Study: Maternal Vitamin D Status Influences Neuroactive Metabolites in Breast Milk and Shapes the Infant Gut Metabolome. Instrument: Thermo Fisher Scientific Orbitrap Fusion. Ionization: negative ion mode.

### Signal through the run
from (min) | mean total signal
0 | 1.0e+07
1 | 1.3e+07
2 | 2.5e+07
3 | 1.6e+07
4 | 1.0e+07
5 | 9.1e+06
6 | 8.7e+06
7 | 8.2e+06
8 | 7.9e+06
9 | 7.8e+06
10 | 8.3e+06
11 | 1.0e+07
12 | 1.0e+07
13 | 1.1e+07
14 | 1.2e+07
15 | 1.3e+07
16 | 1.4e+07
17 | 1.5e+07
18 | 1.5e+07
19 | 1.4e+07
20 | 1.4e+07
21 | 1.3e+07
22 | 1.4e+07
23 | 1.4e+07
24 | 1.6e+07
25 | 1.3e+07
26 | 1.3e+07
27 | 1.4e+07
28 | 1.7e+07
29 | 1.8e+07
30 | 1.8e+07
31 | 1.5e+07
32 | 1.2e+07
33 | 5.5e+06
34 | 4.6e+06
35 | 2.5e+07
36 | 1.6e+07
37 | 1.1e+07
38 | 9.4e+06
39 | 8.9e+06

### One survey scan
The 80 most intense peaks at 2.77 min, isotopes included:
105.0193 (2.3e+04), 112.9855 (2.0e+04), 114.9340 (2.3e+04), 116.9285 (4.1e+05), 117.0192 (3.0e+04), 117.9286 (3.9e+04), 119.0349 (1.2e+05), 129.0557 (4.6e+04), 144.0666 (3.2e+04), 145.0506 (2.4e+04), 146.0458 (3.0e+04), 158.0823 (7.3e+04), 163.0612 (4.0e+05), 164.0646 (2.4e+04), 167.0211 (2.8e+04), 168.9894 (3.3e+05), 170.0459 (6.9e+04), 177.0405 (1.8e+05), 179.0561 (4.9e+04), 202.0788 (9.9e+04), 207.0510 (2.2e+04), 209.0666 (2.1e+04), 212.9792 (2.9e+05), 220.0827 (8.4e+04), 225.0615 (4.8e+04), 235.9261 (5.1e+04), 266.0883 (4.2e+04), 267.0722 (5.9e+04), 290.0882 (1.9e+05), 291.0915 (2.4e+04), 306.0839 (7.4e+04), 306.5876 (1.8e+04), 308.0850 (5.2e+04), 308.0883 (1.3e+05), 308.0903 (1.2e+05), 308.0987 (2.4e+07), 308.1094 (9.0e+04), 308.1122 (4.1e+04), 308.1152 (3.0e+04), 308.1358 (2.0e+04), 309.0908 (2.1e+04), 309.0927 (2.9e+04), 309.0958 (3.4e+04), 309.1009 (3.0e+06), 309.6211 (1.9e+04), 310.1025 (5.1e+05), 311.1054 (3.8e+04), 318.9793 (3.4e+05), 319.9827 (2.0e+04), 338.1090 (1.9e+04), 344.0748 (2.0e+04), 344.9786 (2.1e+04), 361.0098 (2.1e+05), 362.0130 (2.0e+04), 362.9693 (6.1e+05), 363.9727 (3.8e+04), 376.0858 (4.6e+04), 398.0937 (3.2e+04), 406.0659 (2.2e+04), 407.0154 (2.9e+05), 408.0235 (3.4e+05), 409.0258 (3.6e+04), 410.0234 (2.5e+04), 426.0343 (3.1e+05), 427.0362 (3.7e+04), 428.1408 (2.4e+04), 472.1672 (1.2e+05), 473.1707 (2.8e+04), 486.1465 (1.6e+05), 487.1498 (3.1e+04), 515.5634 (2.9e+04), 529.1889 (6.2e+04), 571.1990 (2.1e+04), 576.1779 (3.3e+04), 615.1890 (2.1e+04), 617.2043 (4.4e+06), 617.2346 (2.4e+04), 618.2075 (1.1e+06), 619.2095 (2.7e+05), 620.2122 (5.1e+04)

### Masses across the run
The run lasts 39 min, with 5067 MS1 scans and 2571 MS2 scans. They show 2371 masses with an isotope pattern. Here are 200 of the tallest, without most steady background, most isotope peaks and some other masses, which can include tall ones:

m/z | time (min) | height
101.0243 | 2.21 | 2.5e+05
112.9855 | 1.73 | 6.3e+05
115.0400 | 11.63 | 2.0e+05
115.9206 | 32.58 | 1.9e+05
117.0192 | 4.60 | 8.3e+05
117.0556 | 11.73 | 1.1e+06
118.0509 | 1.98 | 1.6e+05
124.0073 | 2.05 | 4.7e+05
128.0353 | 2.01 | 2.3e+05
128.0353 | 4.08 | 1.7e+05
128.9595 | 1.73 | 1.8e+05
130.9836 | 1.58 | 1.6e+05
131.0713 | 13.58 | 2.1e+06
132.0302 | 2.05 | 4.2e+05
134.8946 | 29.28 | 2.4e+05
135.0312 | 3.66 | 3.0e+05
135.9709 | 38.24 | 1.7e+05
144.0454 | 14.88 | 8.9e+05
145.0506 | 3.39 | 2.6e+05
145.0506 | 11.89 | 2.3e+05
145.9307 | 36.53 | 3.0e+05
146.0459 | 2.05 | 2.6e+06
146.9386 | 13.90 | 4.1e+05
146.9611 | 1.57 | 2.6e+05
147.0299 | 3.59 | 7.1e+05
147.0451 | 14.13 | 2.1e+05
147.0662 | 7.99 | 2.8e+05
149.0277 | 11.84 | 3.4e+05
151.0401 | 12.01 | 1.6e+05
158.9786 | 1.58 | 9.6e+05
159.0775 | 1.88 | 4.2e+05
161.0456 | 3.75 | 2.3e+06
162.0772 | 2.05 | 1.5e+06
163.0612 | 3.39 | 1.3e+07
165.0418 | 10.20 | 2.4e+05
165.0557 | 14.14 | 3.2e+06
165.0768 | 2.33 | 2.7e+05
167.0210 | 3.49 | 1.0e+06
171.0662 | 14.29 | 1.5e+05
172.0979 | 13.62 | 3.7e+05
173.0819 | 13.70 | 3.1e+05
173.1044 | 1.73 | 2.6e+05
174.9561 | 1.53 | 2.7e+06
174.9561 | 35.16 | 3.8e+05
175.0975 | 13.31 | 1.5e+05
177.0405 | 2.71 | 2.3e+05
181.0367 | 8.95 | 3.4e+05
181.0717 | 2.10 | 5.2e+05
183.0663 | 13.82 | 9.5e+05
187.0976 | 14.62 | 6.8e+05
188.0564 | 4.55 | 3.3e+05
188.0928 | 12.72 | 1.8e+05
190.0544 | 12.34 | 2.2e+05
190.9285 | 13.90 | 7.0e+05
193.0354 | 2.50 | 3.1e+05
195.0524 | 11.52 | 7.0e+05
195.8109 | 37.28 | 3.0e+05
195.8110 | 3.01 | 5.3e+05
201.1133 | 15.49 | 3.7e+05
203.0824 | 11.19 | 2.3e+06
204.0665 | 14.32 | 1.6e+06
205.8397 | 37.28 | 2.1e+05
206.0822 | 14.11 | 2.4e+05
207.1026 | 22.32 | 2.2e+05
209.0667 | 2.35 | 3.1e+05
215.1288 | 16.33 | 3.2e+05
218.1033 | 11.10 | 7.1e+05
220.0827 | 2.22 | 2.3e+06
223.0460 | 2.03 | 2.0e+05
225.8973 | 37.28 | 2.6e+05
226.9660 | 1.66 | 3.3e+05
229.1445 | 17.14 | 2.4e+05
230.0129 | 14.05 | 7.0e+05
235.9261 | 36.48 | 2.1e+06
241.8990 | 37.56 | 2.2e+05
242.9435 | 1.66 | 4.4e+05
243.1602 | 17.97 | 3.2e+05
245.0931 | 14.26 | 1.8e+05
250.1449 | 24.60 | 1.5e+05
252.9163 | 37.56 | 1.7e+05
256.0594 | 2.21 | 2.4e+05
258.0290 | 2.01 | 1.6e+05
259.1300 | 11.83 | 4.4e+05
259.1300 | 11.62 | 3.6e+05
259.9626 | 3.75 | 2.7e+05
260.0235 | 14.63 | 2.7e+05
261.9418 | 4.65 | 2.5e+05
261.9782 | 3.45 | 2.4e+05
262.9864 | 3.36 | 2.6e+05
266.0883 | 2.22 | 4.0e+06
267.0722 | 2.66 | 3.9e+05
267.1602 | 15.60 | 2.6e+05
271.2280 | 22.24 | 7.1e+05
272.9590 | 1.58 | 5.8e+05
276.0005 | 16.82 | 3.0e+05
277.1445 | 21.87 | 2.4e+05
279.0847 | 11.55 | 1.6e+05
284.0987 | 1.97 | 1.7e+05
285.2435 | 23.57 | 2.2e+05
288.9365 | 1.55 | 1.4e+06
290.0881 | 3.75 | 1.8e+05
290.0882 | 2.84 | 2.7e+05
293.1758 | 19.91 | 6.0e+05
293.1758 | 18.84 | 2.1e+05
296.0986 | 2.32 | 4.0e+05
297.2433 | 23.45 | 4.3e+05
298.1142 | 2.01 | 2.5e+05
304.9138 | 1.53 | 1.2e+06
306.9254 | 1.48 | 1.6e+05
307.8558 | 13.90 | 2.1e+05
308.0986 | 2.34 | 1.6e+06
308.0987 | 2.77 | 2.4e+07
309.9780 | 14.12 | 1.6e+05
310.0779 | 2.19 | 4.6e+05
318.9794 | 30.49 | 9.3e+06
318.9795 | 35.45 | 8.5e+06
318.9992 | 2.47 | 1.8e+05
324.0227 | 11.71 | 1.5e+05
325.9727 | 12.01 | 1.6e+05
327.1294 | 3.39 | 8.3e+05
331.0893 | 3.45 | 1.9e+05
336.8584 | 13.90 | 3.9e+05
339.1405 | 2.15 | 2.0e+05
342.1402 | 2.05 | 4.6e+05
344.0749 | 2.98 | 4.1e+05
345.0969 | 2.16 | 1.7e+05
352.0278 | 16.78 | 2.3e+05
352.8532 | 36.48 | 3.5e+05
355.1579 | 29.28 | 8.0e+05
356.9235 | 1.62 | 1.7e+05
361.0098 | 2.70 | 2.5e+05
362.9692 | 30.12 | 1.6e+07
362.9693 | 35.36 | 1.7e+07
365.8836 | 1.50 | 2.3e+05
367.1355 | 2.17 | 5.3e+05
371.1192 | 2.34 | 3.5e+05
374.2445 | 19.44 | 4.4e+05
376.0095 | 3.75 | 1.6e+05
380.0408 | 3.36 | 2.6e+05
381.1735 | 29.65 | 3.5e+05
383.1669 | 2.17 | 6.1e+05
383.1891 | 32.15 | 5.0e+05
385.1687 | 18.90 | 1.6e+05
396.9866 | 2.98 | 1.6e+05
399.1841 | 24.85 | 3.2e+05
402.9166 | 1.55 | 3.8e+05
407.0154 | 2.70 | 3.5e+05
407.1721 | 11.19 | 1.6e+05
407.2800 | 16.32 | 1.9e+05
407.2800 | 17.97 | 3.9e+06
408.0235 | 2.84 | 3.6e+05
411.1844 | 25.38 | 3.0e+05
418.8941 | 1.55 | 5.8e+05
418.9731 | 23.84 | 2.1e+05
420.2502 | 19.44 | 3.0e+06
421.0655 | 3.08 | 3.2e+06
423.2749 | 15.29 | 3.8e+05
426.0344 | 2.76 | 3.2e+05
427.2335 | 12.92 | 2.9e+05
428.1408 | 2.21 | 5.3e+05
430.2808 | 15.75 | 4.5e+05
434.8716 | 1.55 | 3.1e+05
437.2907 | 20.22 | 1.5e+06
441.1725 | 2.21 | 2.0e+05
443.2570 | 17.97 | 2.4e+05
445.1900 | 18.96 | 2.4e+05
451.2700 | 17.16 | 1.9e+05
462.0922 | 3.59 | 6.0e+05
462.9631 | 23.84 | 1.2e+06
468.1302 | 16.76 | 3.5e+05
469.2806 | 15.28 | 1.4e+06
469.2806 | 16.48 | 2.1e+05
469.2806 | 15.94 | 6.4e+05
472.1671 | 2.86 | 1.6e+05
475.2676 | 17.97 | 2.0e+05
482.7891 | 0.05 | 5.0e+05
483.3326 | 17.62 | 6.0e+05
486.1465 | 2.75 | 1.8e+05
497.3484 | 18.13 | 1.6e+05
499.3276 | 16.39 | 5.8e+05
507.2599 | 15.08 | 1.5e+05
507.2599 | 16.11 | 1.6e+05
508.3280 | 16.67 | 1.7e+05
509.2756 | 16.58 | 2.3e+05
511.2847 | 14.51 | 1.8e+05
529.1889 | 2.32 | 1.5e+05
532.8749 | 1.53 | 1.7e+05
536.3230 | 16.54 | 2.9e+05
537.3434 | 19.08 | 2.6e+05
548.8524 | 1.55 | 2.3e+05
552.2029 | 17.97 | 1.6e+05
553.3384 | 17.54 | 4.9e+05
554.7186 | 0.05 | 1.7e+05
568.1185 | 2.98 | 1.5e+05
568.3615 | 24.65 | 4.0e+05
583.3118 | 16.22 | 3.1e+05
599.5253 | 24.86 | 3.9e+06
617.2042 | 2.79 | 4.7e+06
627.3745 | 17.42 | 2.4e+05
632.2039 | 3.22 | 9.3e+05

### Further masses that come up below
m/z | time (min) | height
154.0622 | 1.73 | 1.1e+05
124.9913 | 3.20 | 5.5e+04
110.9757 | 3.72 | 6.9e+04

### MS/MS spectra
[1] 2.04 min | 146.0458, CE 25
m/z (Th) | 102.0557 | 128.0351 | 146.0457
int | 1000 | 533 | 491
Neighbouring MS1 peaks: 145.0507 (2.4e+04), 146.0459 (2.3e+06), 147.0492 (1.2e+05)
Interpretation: glutamic acid, NC(CCC(=O)O)C(=O)O; C5H9NO4, [M-H]-. No standard was run. (p = 0.96). Class: Carboxylic acids and derivatives.
Peak assignments:
  m/z 146.0457 C5H8NO4- precursor
  m/z 128.0351 C5H6NO3-
  m/z 102.0557 C4H8NO2-
Structure candidates for C5H9NO4 [M-H]-, most likely first:
  glutamic acid, NC(CCC(=O)O)C(=O)O 0.96
  other 0.04

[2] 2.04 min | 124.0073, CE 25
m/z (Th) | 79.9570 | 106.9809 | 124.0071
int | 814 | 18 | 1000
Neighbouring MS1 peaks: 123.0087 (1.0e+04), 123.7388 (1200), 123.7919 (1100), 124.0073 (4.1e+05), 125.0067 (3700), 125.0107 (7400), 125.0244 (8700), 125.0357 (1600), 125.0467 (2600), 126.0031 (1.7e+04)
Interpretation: Taurine, NCCS(=O)(=O)O; C2H7NO3S, [M-H]-. No standard was run. (p = 0.93). Class: Organic sulfonic acids and derivatives.
Structure candidates for C2H7NO3S [M-H]-, most likely first:
  Taurine, NCCS(=O)(=O)O 0.93
  other 0.07

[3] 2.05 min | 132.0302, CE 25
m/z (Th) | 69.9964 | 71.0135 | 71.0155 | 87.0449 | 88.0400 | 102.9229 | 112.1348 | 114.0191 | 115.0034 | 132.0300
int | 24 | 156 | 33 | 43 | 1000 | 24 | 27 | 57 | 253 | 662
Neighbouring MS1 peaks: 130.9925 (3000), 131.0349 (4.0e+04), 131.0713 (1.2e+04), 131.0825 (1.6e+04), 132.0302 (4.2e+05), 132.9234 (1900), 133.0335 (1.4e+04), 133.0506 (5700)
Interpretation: Aspartic acid, NC(CC(=O)O)C(=O)O; C4H7NO4, [M-H]-. No standard was run. (p = 0.97). Class: Carboxylic acids and derivatives.
Peak assignments:
  m/z 132.0300 C4H6NO4- precursor
  m/z 115.0034 C4H3O4-
  m/z 114.0191 C4H4NO3-
  m/z 88.0400 C3H6NO2-
  m/z 71.0135 C3H3O2-
Structure candidates for C4H7NO4 [M-H]-, most likely first:
  Aspartic acid, NC(CC(=O)O)C(=O)O 0.97
  other 0.03

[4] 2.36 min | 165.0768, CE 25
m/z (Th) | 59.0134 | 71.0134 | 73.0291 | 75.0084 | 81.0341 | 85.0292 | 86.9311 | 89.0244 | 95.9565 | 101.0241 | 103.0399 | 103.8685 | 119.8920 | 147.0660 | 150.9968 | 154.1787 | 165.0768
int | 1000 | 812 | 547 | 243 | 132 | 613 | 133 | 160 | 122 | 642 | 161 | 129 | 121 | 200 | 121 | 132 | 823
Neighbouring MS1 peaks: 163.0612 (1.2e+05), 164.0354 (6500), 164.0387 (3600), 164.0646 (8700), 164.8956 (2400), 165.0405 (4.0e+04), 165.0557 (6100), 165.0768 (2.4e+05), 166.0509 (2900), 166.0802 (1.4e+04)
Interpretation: Likely Fucitol, CC(O)C(O)C(O)C(O)CO (C6H14O5, [M-H]-). (p = 0.70). Class: Organooxygen compounds.
Peak assignments:
  m/z 165.0768 C6H13O5- precursor
  m/z 147.0660 C6H11O4-
  m/z 103.0399 C4H7O3- from *C(O)C(O)C(C)O
  m/z 101.0241 C4H5O3-
  m/z 89.0244 C3H5O3-
  m/z 85.0292 C4H5O2-
  m/z 81.0341 C5H5O-
  m/z 75.0084 C2H3O3-
  m/z 73.0291 C3H5O2-
  m/z 71.0134 C3H3O2-
  m/z 59.0134 C2H3O2-
Structure candidates for C6H14O5 [M-H]-, most likely first:
  Fucitol, CC(O)C(O)C(O)C(O)CO 0.70
  other 0.30

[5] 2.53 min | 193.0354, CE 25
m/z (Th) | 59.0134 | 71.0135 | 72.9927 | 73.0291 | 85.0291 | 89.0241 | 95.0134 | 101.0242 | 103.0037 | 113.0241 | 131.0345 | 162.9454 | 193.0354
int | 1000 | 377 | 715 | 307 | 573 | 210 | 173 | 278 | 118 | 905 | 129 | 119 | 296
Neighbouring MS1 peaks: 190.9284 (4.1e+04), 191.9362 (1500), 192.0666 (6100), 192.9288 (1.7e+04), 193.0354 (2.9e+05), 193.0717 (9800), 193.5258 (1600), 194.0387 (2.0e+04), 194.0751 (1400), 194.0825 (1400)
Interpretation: [M-H]- of C6H10O7; a weak lead is 2,3,4,5-tetrahydroxy-6-oxohexanoic acid, O=CC(O)C(O)C(O)C(O)C(=O)O or something close to it. (p = 0.63). Class: Organooxygen compounds.
Peak assignments:
  m/z 193.0354 C6H9O7- precursor
  m/z 131.0345 C5H7O4-
  m/z 113.0241 C5H5O3-
  m/z 103.0037 C3H3O4-
  m/z 101.0242 C4H5O3-
  m/z 95.0134 C5H3O2-
  m/z 89.0241 C3H5O3-
  m/z 85.0291 C4H5O2-
  m/z 73.0291 C3H5O2-
  m/z 72.9927 C2HO3-
  m/z 71.0135 C3H3O2-
  m/z 59.0134 C2H3O2-

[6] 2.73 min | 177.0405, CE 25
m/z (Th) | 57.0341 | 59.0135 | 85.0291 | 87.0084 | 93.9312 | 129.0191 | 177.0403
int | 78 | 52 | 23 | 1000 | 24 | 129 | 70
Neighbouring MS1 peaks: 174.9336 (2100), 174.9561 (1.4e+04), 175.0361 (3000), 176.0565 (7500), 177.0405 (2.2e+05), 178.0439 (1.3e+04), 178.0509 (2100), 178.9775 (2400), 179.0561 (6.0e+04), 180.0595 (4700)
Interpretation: [M-H]- of 2-keto-3-deoxy-d-gluconic acid (C6H10O6); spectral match. O=C(O)C(=O)CC(O)C(O)CO. Compound class: Organic acids and derivatives > Keto acids and derivatives.
Peak assignments:
  m/z 177.0403 C6H9O6- precursor
  m/z 129.0191 C5H5O4-
  m/z 87.0084 C3H3O3-
  m/z 85.0291 C4H5O2-
  m/z 59.0135 C2H3O2- acetate or sugar cross-ring ion
  m/z 57.0341 C3H5O-

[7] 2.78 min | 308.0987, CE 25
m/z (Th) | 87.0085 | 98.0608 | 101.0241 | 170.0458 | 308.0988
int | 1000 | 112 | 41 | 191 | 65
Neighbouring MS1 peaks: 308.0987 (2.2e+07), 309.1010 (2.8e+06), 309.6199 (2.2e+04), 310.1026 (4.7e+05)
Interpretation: [M-H]- of N-acetylneuraminate (C11H19NO9); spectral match. CC(=O)NC1C(O)CC(O)(C(=O)O)OC1C(O)C(O)CO The spectrum does not separate it from Aceneuramic acid (CC(=O)NC(C(O)CC(=O)C(=O)O)C(O)C(O)C(O)CO). Class: Organic oxygen compounds > Organooxygen compounds.
Peak assignments:
  m/z 308.0988 C11H18NO9- precursor
  m/z 170.0458 C7H8NO4-
  m/z 101.0241 C4H5O3-
  m/z 98.0608 C5H8NO-
  m/z 87.0085 C3H3O3-

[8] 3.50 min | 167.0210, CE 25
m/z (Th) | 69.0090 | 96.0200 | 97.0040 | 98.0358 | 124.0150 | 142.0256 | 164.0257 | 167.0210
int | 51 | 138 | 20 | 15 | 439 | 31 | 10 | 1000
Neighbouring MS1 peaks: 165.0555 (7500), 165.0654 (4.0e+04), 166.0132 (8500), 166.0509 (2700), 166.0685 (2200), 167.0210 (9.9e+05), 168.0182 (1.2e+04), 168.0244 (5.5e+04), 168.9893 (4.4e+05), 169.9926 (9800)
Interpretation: [M-H]- of Uric acid (C5H4N4O3); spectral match. O=c1[nH]c(=O)c2[nH]c(=O)[nH]c2[nH]1. Class: Organoheterocyclic compounds / Imidazopyrimidines.
Peak assignments:
  m/z 167.0210 C5H3N4O3- precursor
  m/z 124.0150 C4H2N3O2-
  m/z 97.0040 C3HN2O2-
  m/z 96.0200 C3H2N3O-
  m/z 69.0090 C2HN2O-

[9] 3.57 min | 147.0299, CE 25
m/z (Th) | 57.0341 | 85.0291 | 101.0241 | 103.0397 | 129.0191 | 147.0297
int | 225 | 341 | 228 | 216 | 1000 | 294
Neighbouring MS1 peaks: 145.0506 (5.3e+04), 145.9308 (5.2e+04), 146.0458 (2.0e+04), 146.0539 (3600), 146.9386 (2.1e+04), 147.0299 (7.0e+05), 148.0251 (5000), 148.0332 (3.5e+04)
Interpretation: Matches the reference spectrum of 2-Hydroxyglutaric acid. Formula C5H8O5, ion [M-H]-, structure O=C(O)CCC(O)C(=O)O. Alternative with the same formula: 3-Hydroxyglutaric acid (O=C(O)CC(O)CC(=O)O). Belongs to Organic acids and derivatives > Hydroxy acids and derivatives.
Peak assignments:
  m/z 147.0297 C5H7O5- precursor
  m/z 129.0191 C5H5O4-
  m/z 103.0397 C4H7O3-
  m/z 101.0241 C4H5O3-
  m/z 85.0291 C4H5O2-
  m/z 57.0341 C3H5O-

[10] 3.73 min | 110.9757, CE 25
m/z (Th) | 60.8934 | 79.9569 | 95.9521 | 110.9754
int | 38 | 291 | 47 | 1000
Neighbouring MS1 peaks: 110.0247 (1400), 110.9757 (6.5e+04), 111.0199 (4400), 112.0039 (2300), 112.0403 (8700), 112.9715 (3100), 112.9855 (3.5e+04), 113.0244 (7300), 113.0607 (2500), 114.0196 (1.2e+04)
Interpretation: [M-H]- of CH4O4S; best candidate, uncertain: Methyl bisulfate, COS(=O)(=O)O. (p = 0.65).
Structure candidates for CH4O4S [M-H]-, most likely first:
  Methyl bisulfate, COS(=O)(=O)O 0.65
  Hydroxymethanesulfonic acid, O=S(=O)(O)CO 0.07
  methanesulfonoperoxoic acid, CS(=O)(=O)OO 0.04
  other 0.24

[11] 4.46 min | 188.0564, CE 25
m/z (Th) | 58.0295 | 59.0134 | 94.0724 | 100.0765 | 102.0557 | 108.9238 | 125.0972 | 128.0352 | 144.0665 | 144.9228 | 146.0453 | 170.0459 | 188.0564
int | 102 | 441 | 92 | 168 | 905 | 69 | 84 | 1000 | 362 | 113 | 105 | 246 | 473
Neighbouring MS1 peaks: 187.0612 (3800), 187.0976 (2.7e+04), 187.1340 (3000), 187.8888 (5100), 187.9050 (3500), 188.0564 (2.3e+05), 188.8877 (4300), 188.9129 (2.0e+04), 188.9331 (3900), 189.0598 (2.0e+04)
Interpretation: C7H11NO5, seen as [M-H]-. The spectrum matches N-acetyl-dl-glutamic acid, CC(O)=NC(CCC(=O)O)C(=O)O (MSI level 2). (Organic acids and derivatives / Carboxylic acids and derivatives).
Peak assignments:
  m/z 188.0564 C7H10NO5- precursor
  m/z 170.0459 C7H8NO4-
  m/z 146.0453 C5H8NO4-
  m/z 144.0665 C6H10NO3-
  m/z 128.0352 C5H6NO3- from *CC(N=C(C)O)C(=O)O
  m/z 102.0557 C4H8NO2-
  m/z 100.0765 C5H10NO-
  m/z 59.0134 C2H3O2- acetate or sugar cross-ring ion
  m/z 58.0295 C2H4NO-

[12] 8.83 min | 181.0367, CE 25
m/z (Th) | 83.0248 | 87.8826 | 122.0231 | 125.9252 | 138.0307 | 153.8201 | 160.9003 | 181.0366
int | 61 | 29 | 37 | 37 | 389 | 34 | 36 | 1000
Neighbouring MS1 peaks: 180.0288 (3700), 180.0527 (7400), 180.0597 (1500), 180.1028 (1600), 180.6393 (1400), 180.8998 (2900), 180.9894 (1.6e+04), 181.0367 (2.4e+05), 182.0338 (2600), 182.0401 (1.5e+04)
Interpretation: [M-H]- of C6H6N4O3; best candidate, uncertain: 1-methyluric acid, Cn1c(=O)[nH]c2[nH]c(=O)[nH]c2c1=O. (p = 0.58). Class: Imidazopyrimidines.
Peak assignments:
  m/z 181.0366 C6H5N4O3- precursor
  m/z 138.0307 C5H4N3O2-
  m/z 83.0248 C3H3N2O-
Structure candidates for C6H6N4O3 [M-H]-, most likely first:
  1-methyluric acid, Cn1c(=O)[nH]c2[nH]c(=O)[nH]c2c1=O 0.58
  9-Methyluric acid, Cn1c(=O)[nH]c2c(=O)[nH]c(=O)[nH]c21 0.03
  other 0.39

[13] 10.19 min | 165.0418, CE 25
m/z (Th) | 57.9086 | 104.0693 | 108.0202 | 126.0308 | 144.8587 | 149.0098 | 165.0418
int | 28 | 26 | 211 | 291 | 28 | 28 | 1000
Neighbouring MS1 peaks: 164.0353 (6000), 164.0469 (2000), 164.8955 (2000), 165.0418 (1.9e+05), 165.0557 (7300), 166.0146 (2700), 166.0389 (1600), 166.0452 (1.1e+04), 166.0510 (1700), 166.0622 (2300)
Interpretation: [M-H]- of C6H6N4O2; a weak lead is 1-Methylxanthine, Cn1c(=O)[nH]c2nc[nH]c2c1=O or something close to it. (p = 0.66).
Peak assignments:
  m/z 165.0418 C6H5N4O2- precursor
  m/z 126.0308 C4H4N3O2-
  m/z 108.0202 C4H2N3O-
Structure candidates for C6H6N4O2 [M-H]-, most likely first:
  1-Methylxanthine, Cn1c(=O)[nH]c2nc[nH]c2c1=O 0.24
  other 0.76

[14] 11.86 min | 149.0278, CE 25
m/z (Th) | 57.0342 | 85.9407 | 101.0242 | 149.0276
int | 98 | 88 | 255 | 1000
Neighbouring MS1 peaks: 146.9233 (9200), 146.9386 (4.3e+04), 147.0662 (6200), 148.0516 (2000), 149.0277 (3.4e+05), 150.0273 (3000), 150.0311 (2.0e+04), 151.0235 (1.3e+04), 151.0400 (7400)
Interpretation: [M-H]- of C5H10O3S; a weak lead is 2-hydroxy-4-(methylthio)butanoate, CSCCC(O)C(=O)O or something close to it. (p = 0.53).
Peak assignments:
  m/z 149.0276 C5H9O3S- precursor
  m/z 101.0242 C4H5O3-
  m/z 57.0342 C3H5O-
Structure candidates for C5H10O3S [M-H]-, most likely first:
  2-hydroxy-4-(methylthio)butanoate, CSCCC(O)C(=O)O 0.43
  4-hydroxy-3-methylsulfanylbutanoic acid, CSC(CO)CC(=O)O 0.09
  2-hydroxy-3-methylsulfanylbutanoic acid, CSC(C)C(O)C(=O)O 0.05
  other 0.43

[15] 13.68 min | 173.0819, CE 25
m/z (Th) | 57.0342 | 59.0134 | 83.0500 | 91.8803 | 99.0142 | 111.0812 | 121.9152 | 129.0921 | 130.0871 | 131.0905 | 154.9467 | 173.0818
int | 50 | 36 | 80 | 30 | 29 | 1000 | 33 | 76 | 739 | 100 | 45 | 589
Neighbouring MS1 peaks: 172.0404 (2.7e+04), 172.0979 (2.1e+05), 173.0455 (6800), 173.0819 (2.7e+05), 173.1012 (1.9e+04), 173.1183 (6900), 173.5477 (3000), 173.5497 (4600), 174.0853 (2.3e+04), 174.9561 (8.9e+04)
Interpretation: [M-H]- of C8H14O4; best candidate, uncertain: Suberic acid, O=C(O)CCCCCCC(=O)O. (p = 0.61).
Peak assignments:
  m/z 173.0818 C8H13O4- precursor
  m/z 129.0921 C7H13O2-
  m/z 111.0812 C7H11O-
  m/z 83.0500 C5H7O-
  m/z 57.0342 C3H5O-
Structure candidates for C8H14O4 [M-H]-, most likely first:
  Suberic acid, O=C(O)CCCCCCC(=O)O 0.61
  other 0.39

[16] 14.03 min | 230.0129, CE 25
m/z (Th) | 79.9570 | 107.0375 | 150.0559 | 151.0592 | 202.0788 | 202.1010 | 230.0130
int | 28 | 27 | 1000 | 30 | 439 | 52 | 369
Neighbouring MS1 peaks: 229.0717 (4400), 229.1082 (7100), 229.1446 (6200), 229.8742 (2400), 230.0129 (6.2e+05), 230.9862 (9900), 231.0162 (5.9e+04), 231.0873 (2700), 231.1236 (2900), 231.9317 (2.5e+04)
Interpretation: Likely Paracetamol sulfate, CC(=O)Nc1ccc(OS(=O)(=O)O)cc1 (C8H9NO5S, [M-H]-). (p = 0.72). Class: Organic sulfuric acids and derivatives.
Peak assignments:
  m/z 230.0130 C8H8NO5S- precursor
  m/z 150.0559 C8H8NO2- from *Oc1ccc(NC(C)=O)cc1
Structure candidates for C8H9NO5S [M-H]-, most likely first:
  Paracetamol sulfate, CC(=O)Nc1ccc(OS(=O)(=O)O)cc1 0.72
  other 0.28

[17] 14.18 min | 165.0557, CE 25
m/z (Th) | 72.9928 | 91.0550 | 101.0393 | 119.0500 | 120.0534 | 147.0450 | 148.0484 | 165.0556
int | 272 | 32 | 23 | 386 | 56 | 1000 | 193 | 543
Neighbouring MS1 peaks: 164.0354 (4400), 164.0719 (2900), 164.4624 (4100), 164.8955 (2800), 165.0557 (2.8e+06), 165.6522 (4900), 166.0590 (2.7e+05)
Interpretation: Neutral formula C9H10O3 ([M-H]-); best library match 3-phenyllactic acid, SMILES O=C(O)C(O)Cc1ccccc1. Compound class: Phenylpropanoic acids.
Peak assignments:
  m/z 165.0556 C9H9O3- precursor
  m/z 147.0450 C9H7O2-
  m/z 119.0500 C8H7O-
  m/z 91.0550 C7H7- from *Cc1ccccc1
  m/z 72.9928 C2HO3-

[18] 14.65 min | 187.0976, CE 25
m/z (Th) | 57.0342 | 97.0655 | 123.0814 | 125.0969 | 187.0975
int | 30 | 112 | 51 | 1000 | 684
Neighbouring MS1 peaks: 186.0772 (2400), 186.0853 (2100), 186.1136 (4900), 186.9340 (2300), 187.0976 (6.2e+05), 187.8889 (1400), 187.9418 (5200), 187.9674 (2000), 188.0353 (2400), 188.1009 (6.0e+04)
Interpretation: Azelaic acid, O=C(O)CCCCCCCC(=O)O; C9H16O4, [M-H]-. No standard was run. (p = 0.91). Class: Fatty Acyls.
Peak assignments:
  m/z 187.0975 C9H15O4- precursor
  m/z 125.0969 C8H13O-
  m/z 123.0814 C8H11O-
  m/z 97.0655 C6H9O-
Structure candidates for C9H16O4 [M-H]-, most likely first:
  Azelaic acid, O=C(O)CCCCCCCC(=O)O 0.91
  other 0.09

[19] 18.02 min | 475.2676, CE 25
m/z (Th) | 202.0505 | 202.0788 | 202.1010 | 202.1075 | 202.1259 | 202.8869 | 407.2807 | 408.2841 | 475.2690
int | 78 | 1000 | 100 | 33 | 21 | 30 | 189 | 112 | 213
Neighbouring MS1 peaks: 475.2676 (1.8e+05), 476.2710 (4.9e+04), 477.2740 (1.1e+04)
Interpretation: [M-H+HCOONa]- of C24H40O5; a weak lead is cholic acid, CC(CCC(=O)O)C1CCC2C3C(O)CC4CC(O)CCC4(C)C3CC(O)C12C or something close to it. Another ion of the same compound would help confirm this. (p = 0.69).
Peak assignments:
  m/z 475.2690 C25H40NaO7- precursor
  m/z 407.2807 C24H39O5-

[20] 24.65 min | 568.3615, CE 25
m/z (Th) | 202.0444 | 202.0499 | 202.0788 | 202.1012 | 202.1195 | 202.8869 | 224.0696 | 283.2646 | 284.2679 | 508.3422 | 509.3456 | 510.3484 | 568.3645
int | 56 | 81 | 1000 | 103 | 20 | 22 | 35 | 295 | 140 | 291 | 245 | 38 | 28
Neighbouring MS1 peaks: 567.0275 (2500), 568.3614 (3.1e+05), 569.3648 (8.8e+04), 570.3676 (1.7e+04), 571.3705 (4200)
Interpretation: Fragments are those of a lysophosphatidylcholine. Mass fits LPC 18:0, C26H54NO7P, as [M+HCOO]-.
Peak assignments:
  m/z 568.3645 C27H55NO9P- precursor
  m/z 283.2646 C18H35O2-
  m/z 202.0499 C11H8NO3-

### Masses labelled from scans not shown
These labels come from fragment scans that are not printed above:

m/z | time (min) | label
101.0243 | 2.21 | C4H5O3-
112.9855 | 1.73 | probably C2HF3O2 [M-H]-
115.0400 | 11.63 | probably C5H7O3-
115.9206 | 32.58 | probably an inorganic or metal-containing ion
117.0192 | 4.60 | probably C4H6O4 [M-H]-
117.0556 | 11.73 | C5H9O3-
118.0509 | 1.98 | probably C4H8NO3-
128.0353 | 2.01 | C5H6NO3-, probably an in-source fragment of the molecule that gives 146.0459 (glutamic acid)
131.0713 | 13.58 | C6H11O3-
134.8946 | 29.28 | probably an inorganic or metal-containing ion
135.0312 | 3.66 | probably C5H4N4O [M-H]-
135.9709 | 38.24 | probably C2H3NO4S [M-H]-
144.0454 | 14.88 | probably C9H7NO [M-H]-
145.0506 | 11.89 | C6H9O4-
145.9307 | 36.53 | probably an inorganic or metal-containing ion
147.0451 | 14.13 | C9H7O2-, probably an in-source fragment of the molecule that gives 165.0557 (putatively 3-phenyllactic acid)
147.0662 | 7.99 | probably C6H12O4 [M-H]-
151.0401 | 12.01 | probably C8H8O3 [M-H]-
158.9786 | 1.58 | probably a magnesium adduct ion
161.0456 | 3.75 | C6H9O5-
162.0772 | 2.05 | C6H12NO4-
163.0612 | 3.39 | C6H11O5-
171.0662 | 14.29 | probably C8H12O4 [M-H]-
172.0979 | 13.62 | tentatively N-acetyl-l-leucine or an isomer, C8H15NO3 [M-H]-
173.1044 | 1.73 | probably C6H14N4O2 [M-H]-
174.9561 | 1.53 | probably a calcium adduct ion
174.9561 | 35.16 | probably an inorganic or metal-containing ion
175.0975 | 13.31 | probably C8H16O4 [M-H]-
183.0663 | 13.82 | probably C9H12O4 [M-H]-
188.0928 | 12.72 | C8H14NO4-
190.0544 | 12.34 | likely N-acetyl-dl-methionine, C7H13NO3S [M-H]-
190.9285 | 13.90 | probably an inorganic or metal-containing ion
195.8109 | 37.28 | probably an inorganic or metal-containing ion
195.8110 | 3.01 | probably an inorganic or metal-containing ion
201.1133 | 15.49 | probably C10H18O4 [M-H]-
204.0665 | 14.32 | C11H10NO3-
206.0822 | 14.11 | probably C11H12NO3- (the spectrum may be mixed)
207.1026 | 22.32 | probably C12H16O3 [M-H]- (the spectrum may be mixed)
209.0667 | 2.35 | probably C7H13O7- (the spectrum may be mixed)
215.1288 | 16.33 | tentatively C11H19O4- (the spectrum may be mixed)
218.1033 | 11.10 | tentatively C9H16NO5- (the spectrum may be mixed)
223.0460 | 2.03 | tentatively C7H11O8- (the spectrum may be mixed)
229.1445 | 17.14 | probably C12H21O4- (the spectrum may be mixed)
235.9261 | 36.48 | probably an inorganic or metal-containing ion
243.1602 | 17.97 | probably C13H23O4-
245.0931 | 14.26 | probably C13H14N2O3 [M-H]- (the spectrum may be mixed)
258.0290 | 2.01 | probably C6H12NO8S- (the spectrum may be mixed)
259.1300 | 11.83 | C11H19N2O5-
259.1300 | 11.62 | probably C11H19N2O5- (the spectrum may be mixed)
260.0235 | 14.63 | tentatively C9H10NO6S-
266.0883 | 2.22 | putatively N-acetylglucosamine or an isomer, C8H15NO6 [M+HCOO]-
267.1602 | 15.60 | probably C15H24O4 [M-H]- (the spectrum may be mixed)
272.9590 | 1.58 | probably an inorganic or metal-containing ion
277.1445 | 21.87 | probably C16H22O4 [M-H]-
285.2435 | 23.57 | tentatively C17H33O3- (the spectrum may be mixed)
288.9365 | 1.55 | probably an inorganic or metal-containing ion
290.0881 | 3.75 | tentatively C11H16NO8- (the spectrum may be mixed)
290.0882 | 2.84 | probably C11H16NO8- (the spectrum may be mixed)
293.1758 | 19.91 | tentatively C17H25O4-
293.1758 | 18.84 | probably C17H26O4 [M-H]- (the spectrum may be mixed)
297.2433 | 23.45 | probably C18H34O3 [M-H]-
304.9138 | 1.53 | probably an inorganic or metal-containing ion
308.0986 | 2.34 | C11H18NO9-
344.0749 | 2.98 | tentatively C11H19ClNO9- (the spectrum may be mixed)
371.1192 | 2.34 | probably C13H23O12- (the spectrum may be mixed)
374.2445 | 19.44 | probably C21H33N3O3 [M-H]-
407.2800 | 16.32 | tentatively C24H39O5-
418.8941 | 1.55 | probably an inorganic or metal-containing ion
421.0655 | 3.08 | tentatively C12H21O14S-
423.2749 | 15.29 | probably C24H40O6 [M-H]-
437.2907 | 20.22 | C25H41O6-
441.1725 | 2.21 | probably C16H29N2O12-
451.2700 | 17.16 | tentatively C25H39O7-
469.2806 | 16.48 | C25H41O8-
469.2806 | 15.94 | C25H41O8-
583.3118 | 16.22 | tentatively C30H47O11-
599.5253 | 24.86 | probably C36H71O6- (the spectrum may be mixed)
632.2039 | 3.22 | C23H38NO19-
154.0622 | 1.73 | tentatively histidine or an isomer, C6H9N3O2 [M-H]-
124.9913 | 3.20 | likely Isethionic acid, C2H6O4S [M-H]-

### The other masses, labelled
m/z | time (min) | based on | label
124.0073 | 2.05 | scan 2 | Taurine, C2H7NO3S [M-H]-
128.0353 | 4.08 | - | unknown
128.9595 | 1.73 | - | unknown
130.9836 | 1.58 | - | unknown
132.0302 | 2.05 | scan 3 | Aspartic acid, C4H7NO4 [M-H]-
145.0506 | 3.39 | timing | probably [M-H-H2O]- of the molecule that gives 163.0612 (C6H12O5)
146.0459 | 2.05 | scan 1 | glutamic acid, C5H9NO4 [M-H]-
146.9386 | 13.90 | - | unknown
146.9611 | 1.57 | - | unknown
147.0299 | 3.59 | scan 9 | putatively 2-Hydroxyglutaric acid or an isomer, C5H8O5 [M-H]-
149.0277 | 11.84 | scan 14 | tentatively 2-hydroxy-4-(methylthio)butanoate or an isomer, C5H10O3S [M-H]-
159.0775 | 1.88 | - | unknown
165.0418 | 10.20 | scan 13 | tentatively 1-Methylxanthine or an isomer, C6H6N4O2 [M-H]-
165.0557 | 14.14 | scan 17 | putatively 3-phenyllactic acid, C9H10O3 [M-H]-
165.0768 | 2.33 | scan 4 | likely Fucitol, C6H14O5 [M-H]-
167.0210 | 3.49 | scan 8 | putatively Uric acid, C5H4N4O3 [M-H]-
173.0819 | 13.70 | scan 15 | tentatively Suberic acid, C8H14O4 [M-H]-
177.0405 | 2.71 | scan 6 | putatively 2-keto-3-deoxy-d-gluconic acid, C6H10O6 [M-H]-
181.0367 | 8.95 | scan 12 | tentatively 1-methyluric acid, C6H6N4O3 [M-H]-
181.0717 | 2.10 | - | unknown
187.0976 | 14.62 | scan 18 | Azelaic acid, C9H16O4 [M-H]-
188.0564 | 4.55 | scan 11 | putatively N-acetyl-dl-glutamic acid, C7H11NO5 [M-H]-
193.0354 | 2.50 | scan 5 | tentatively 2,3,4,5-tetrahydroxy-6-oxohexanoic acid or an isomer, C6H10O7 [M-H]-
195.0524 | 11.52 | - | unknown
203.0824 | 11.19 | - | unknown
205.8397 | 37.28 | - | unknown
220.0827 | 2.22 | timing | probably [M-H]- of the molecule that gives 266.0883 (putatively N-acetylglucosamine or an isomer)
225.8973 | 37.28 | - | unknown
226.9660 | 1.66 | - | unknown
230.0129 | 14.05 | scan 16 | likely Paracetamol sulfate, C8H9NO5S [M-H]-
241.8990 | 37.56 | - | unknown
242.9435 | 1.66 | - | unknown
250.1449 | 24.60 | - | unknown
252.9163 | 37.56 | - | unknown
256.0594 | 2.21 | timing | probably [M+Cl]- of the molecule that gives 266.0883 (putatively N-acetylglucosamine or an isomer)
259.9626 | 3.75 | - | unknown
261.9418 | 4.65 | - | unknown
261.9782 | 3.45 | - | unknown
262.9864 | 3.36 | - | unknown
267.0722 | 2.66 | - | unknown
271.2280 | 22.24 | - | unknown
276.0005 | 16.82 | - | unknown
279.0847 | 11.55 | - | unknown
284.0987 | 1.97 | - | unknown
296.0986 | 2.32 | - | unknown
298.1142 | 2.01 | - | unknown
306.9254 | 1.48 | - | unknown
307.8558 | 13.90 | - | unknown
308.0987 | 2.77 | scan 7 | putatively N-acetylneuraminate or an isomer, C11H19NO9 [M-H]-
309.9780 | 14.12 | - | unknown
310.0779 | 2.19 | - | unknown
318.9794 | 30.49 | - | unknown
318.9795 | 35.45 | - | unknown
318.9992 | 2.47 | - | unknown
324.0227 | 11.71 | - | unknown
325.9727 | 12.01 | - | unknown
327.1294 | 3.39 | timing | probably [2M-H]- of the molecule that gives 163.0612 (C6H12O5)
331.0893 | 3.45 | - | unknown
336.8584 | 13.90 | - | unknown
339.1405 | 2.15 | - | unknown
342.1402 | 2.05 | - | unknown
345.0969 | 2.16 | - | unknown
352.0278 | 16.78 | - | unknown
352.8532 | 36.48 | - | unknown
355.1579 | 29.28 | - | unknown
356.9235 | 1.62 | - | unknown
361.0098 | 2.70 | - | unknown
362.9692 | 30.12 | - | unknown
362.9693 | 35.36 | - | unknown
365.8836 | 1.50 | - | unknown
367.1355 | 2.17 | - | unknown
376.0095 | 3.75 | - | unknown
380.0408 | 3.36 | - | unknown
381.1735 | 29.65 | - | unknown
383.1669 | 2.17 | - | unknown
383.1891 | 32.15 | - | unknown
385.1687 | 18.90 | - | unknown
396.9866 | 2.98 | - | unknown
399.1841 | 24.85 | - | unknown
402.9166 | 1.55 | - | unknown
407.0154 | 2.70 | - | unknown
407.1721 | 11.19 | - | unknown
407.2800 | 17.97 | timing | probably [M-H]- of the molecule that gives 475.2676 (tentatively cholic acid or an isomer)
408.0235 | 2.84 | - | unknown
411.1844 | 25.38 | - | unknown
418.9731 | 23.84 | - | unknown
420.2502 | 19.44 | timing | probably [M+HCOO]- of the molecule that gives 374.2445 (C21H33N3O3)
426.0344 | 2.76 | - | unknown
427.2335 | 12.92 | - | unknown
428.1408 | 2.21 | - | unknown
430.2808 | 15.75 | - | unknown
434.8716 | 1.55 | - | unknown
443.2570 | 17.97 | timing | probably [M+Cl]- of the molecule that gives 475.2676 (tentatively cholic acid or an isomer)
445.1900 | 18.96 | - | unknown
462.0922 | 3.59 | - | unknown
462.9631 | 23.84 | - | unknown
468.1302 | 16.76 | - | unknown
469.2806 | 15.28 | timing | probably [M+HCOO]- of the molecule that gives 423.2749 (C24H40O6)
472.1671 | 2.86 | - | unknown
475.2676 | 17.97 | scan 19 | tentatively cholic acid or an isomer, C24H40O5 [M-H+HCOONa]-
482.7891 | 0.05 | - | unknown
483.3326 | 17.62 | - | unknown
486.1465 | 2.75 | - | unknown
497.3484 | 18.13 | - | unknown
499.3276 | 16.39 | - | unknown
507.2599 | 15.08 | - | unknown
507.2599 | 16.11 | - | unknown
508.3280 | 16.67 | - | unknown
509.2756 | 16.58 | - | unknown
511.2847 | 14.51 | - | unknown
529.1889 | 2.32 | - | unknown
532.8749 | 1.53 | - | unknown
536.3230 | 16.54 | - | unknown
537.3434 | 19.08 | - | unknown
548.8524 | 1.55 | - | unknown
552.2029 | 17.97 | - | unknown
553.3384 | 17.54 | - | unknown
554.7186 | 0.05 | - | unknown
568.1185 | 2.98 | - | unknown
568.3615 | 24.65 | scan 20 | LPC 18:0, C26H54NO7P [M+HCOO]-
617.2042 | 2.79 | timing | probably [2M-H]- of the molecule that gives 308.0987 (putatively N-acetylneuraminate or an isomer)
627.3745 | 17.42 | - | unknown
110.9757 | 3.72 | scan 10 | tentatively Methyl bisulfate, CH4O4S [M-H]-

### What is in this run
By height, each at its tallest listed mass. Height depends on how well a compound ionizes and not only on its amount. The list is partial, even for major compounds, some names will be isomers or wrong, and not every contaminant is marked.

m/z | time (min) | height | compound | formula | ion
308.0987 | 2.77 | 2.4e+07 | putatively N-acetylneuraminate or an isomer | C11H19NO9 | [M-H]-
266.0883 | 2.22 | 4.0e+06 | putatively N-acetylglucosamine or an isomer | C8H15NO6 | [M+HCOO]-
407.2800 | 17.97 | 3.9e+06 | tentatively cholic acid or an isomer | C24H40O5 | probably [M-H]-
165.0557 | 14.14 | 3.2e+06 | putatively 3-phenyllactic acid | C9H10O3 | [M-H]-
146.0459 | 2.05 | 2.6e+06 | glutamic acid | C5H9NO4 | [M-H]-
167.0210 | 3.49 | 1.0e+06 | putatively Uric acid | C5H4N4O3 | [M-H]-
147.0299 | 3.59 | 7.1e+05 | putatively 2-Hydroxyglutaric acid or an isomer | C5H8O5 | [M-H]-
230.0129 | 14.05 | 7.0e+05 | likely Paracetamol sulfate | C8H9NO5S | [M-H]-
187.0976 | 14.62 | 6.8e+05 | Azelaic acid | C9H16O4 | [M-H]-
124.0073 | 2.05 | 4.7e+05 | Taurine | C2H7NO3S | [M-H]-
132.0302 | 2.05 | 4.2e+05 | Aspartic acid | C4H7NO4 | [M-H]-
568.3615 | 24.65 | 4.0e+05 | LPC 18:0 | C26H54NO7P | [M+HCOO]-
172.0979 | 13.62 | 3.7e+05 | tentatively N-acetyl-l-leucine or an isomer | C8H15NO3 | [M-H]-
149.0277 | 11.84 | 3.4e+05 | tentatively 2-hydroxy-4-(methylthio)butanoate or an isomer | C5H10O3S | [M-H]-
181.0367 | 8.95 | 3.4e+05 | tentatively 1-methyluric acid | C6H6N4O3 | [M-H]-
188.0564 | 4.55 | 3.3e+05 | putatively N-acetyl-dl-glutamic acid | C7H11NO5 | [M-H]-
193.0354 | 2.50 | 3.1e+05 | tentatively 2,3,4,5-tetrahydroxy-6-oxohexanoic acid or an isomer | C6H10O7 | [M-H]-
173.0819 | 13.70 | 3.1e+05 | tentatively Suberic acid | C8H14O4 | [M-H]-
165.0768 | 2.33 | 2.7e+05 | likely Fucitol | C6H14O5 | [M-H]-
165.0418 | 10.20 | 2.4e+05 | tentatively 1-Methylxanthine or an isomer | C6H6N4O2 | [M-H]-
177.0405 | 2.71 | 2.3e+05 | putatively 2-keto-3-deoxy-d-gluconic acid | C6H10O6 | [M-H]-
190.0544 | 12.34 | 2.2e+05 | likely N-acetyl-dl-methionine | C7H13NO3S | [M-H]-
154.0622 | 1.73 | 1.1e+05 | tentatively histidine or an isomer | C6H9N3O2 | [M-H]-
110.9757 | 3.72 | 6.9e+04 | tentatively Methyl bisulfate | CH4O4S | [M-H]-
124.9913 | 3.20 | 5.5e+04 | likely Isethionic acid | C2H6O4S | [M-H]-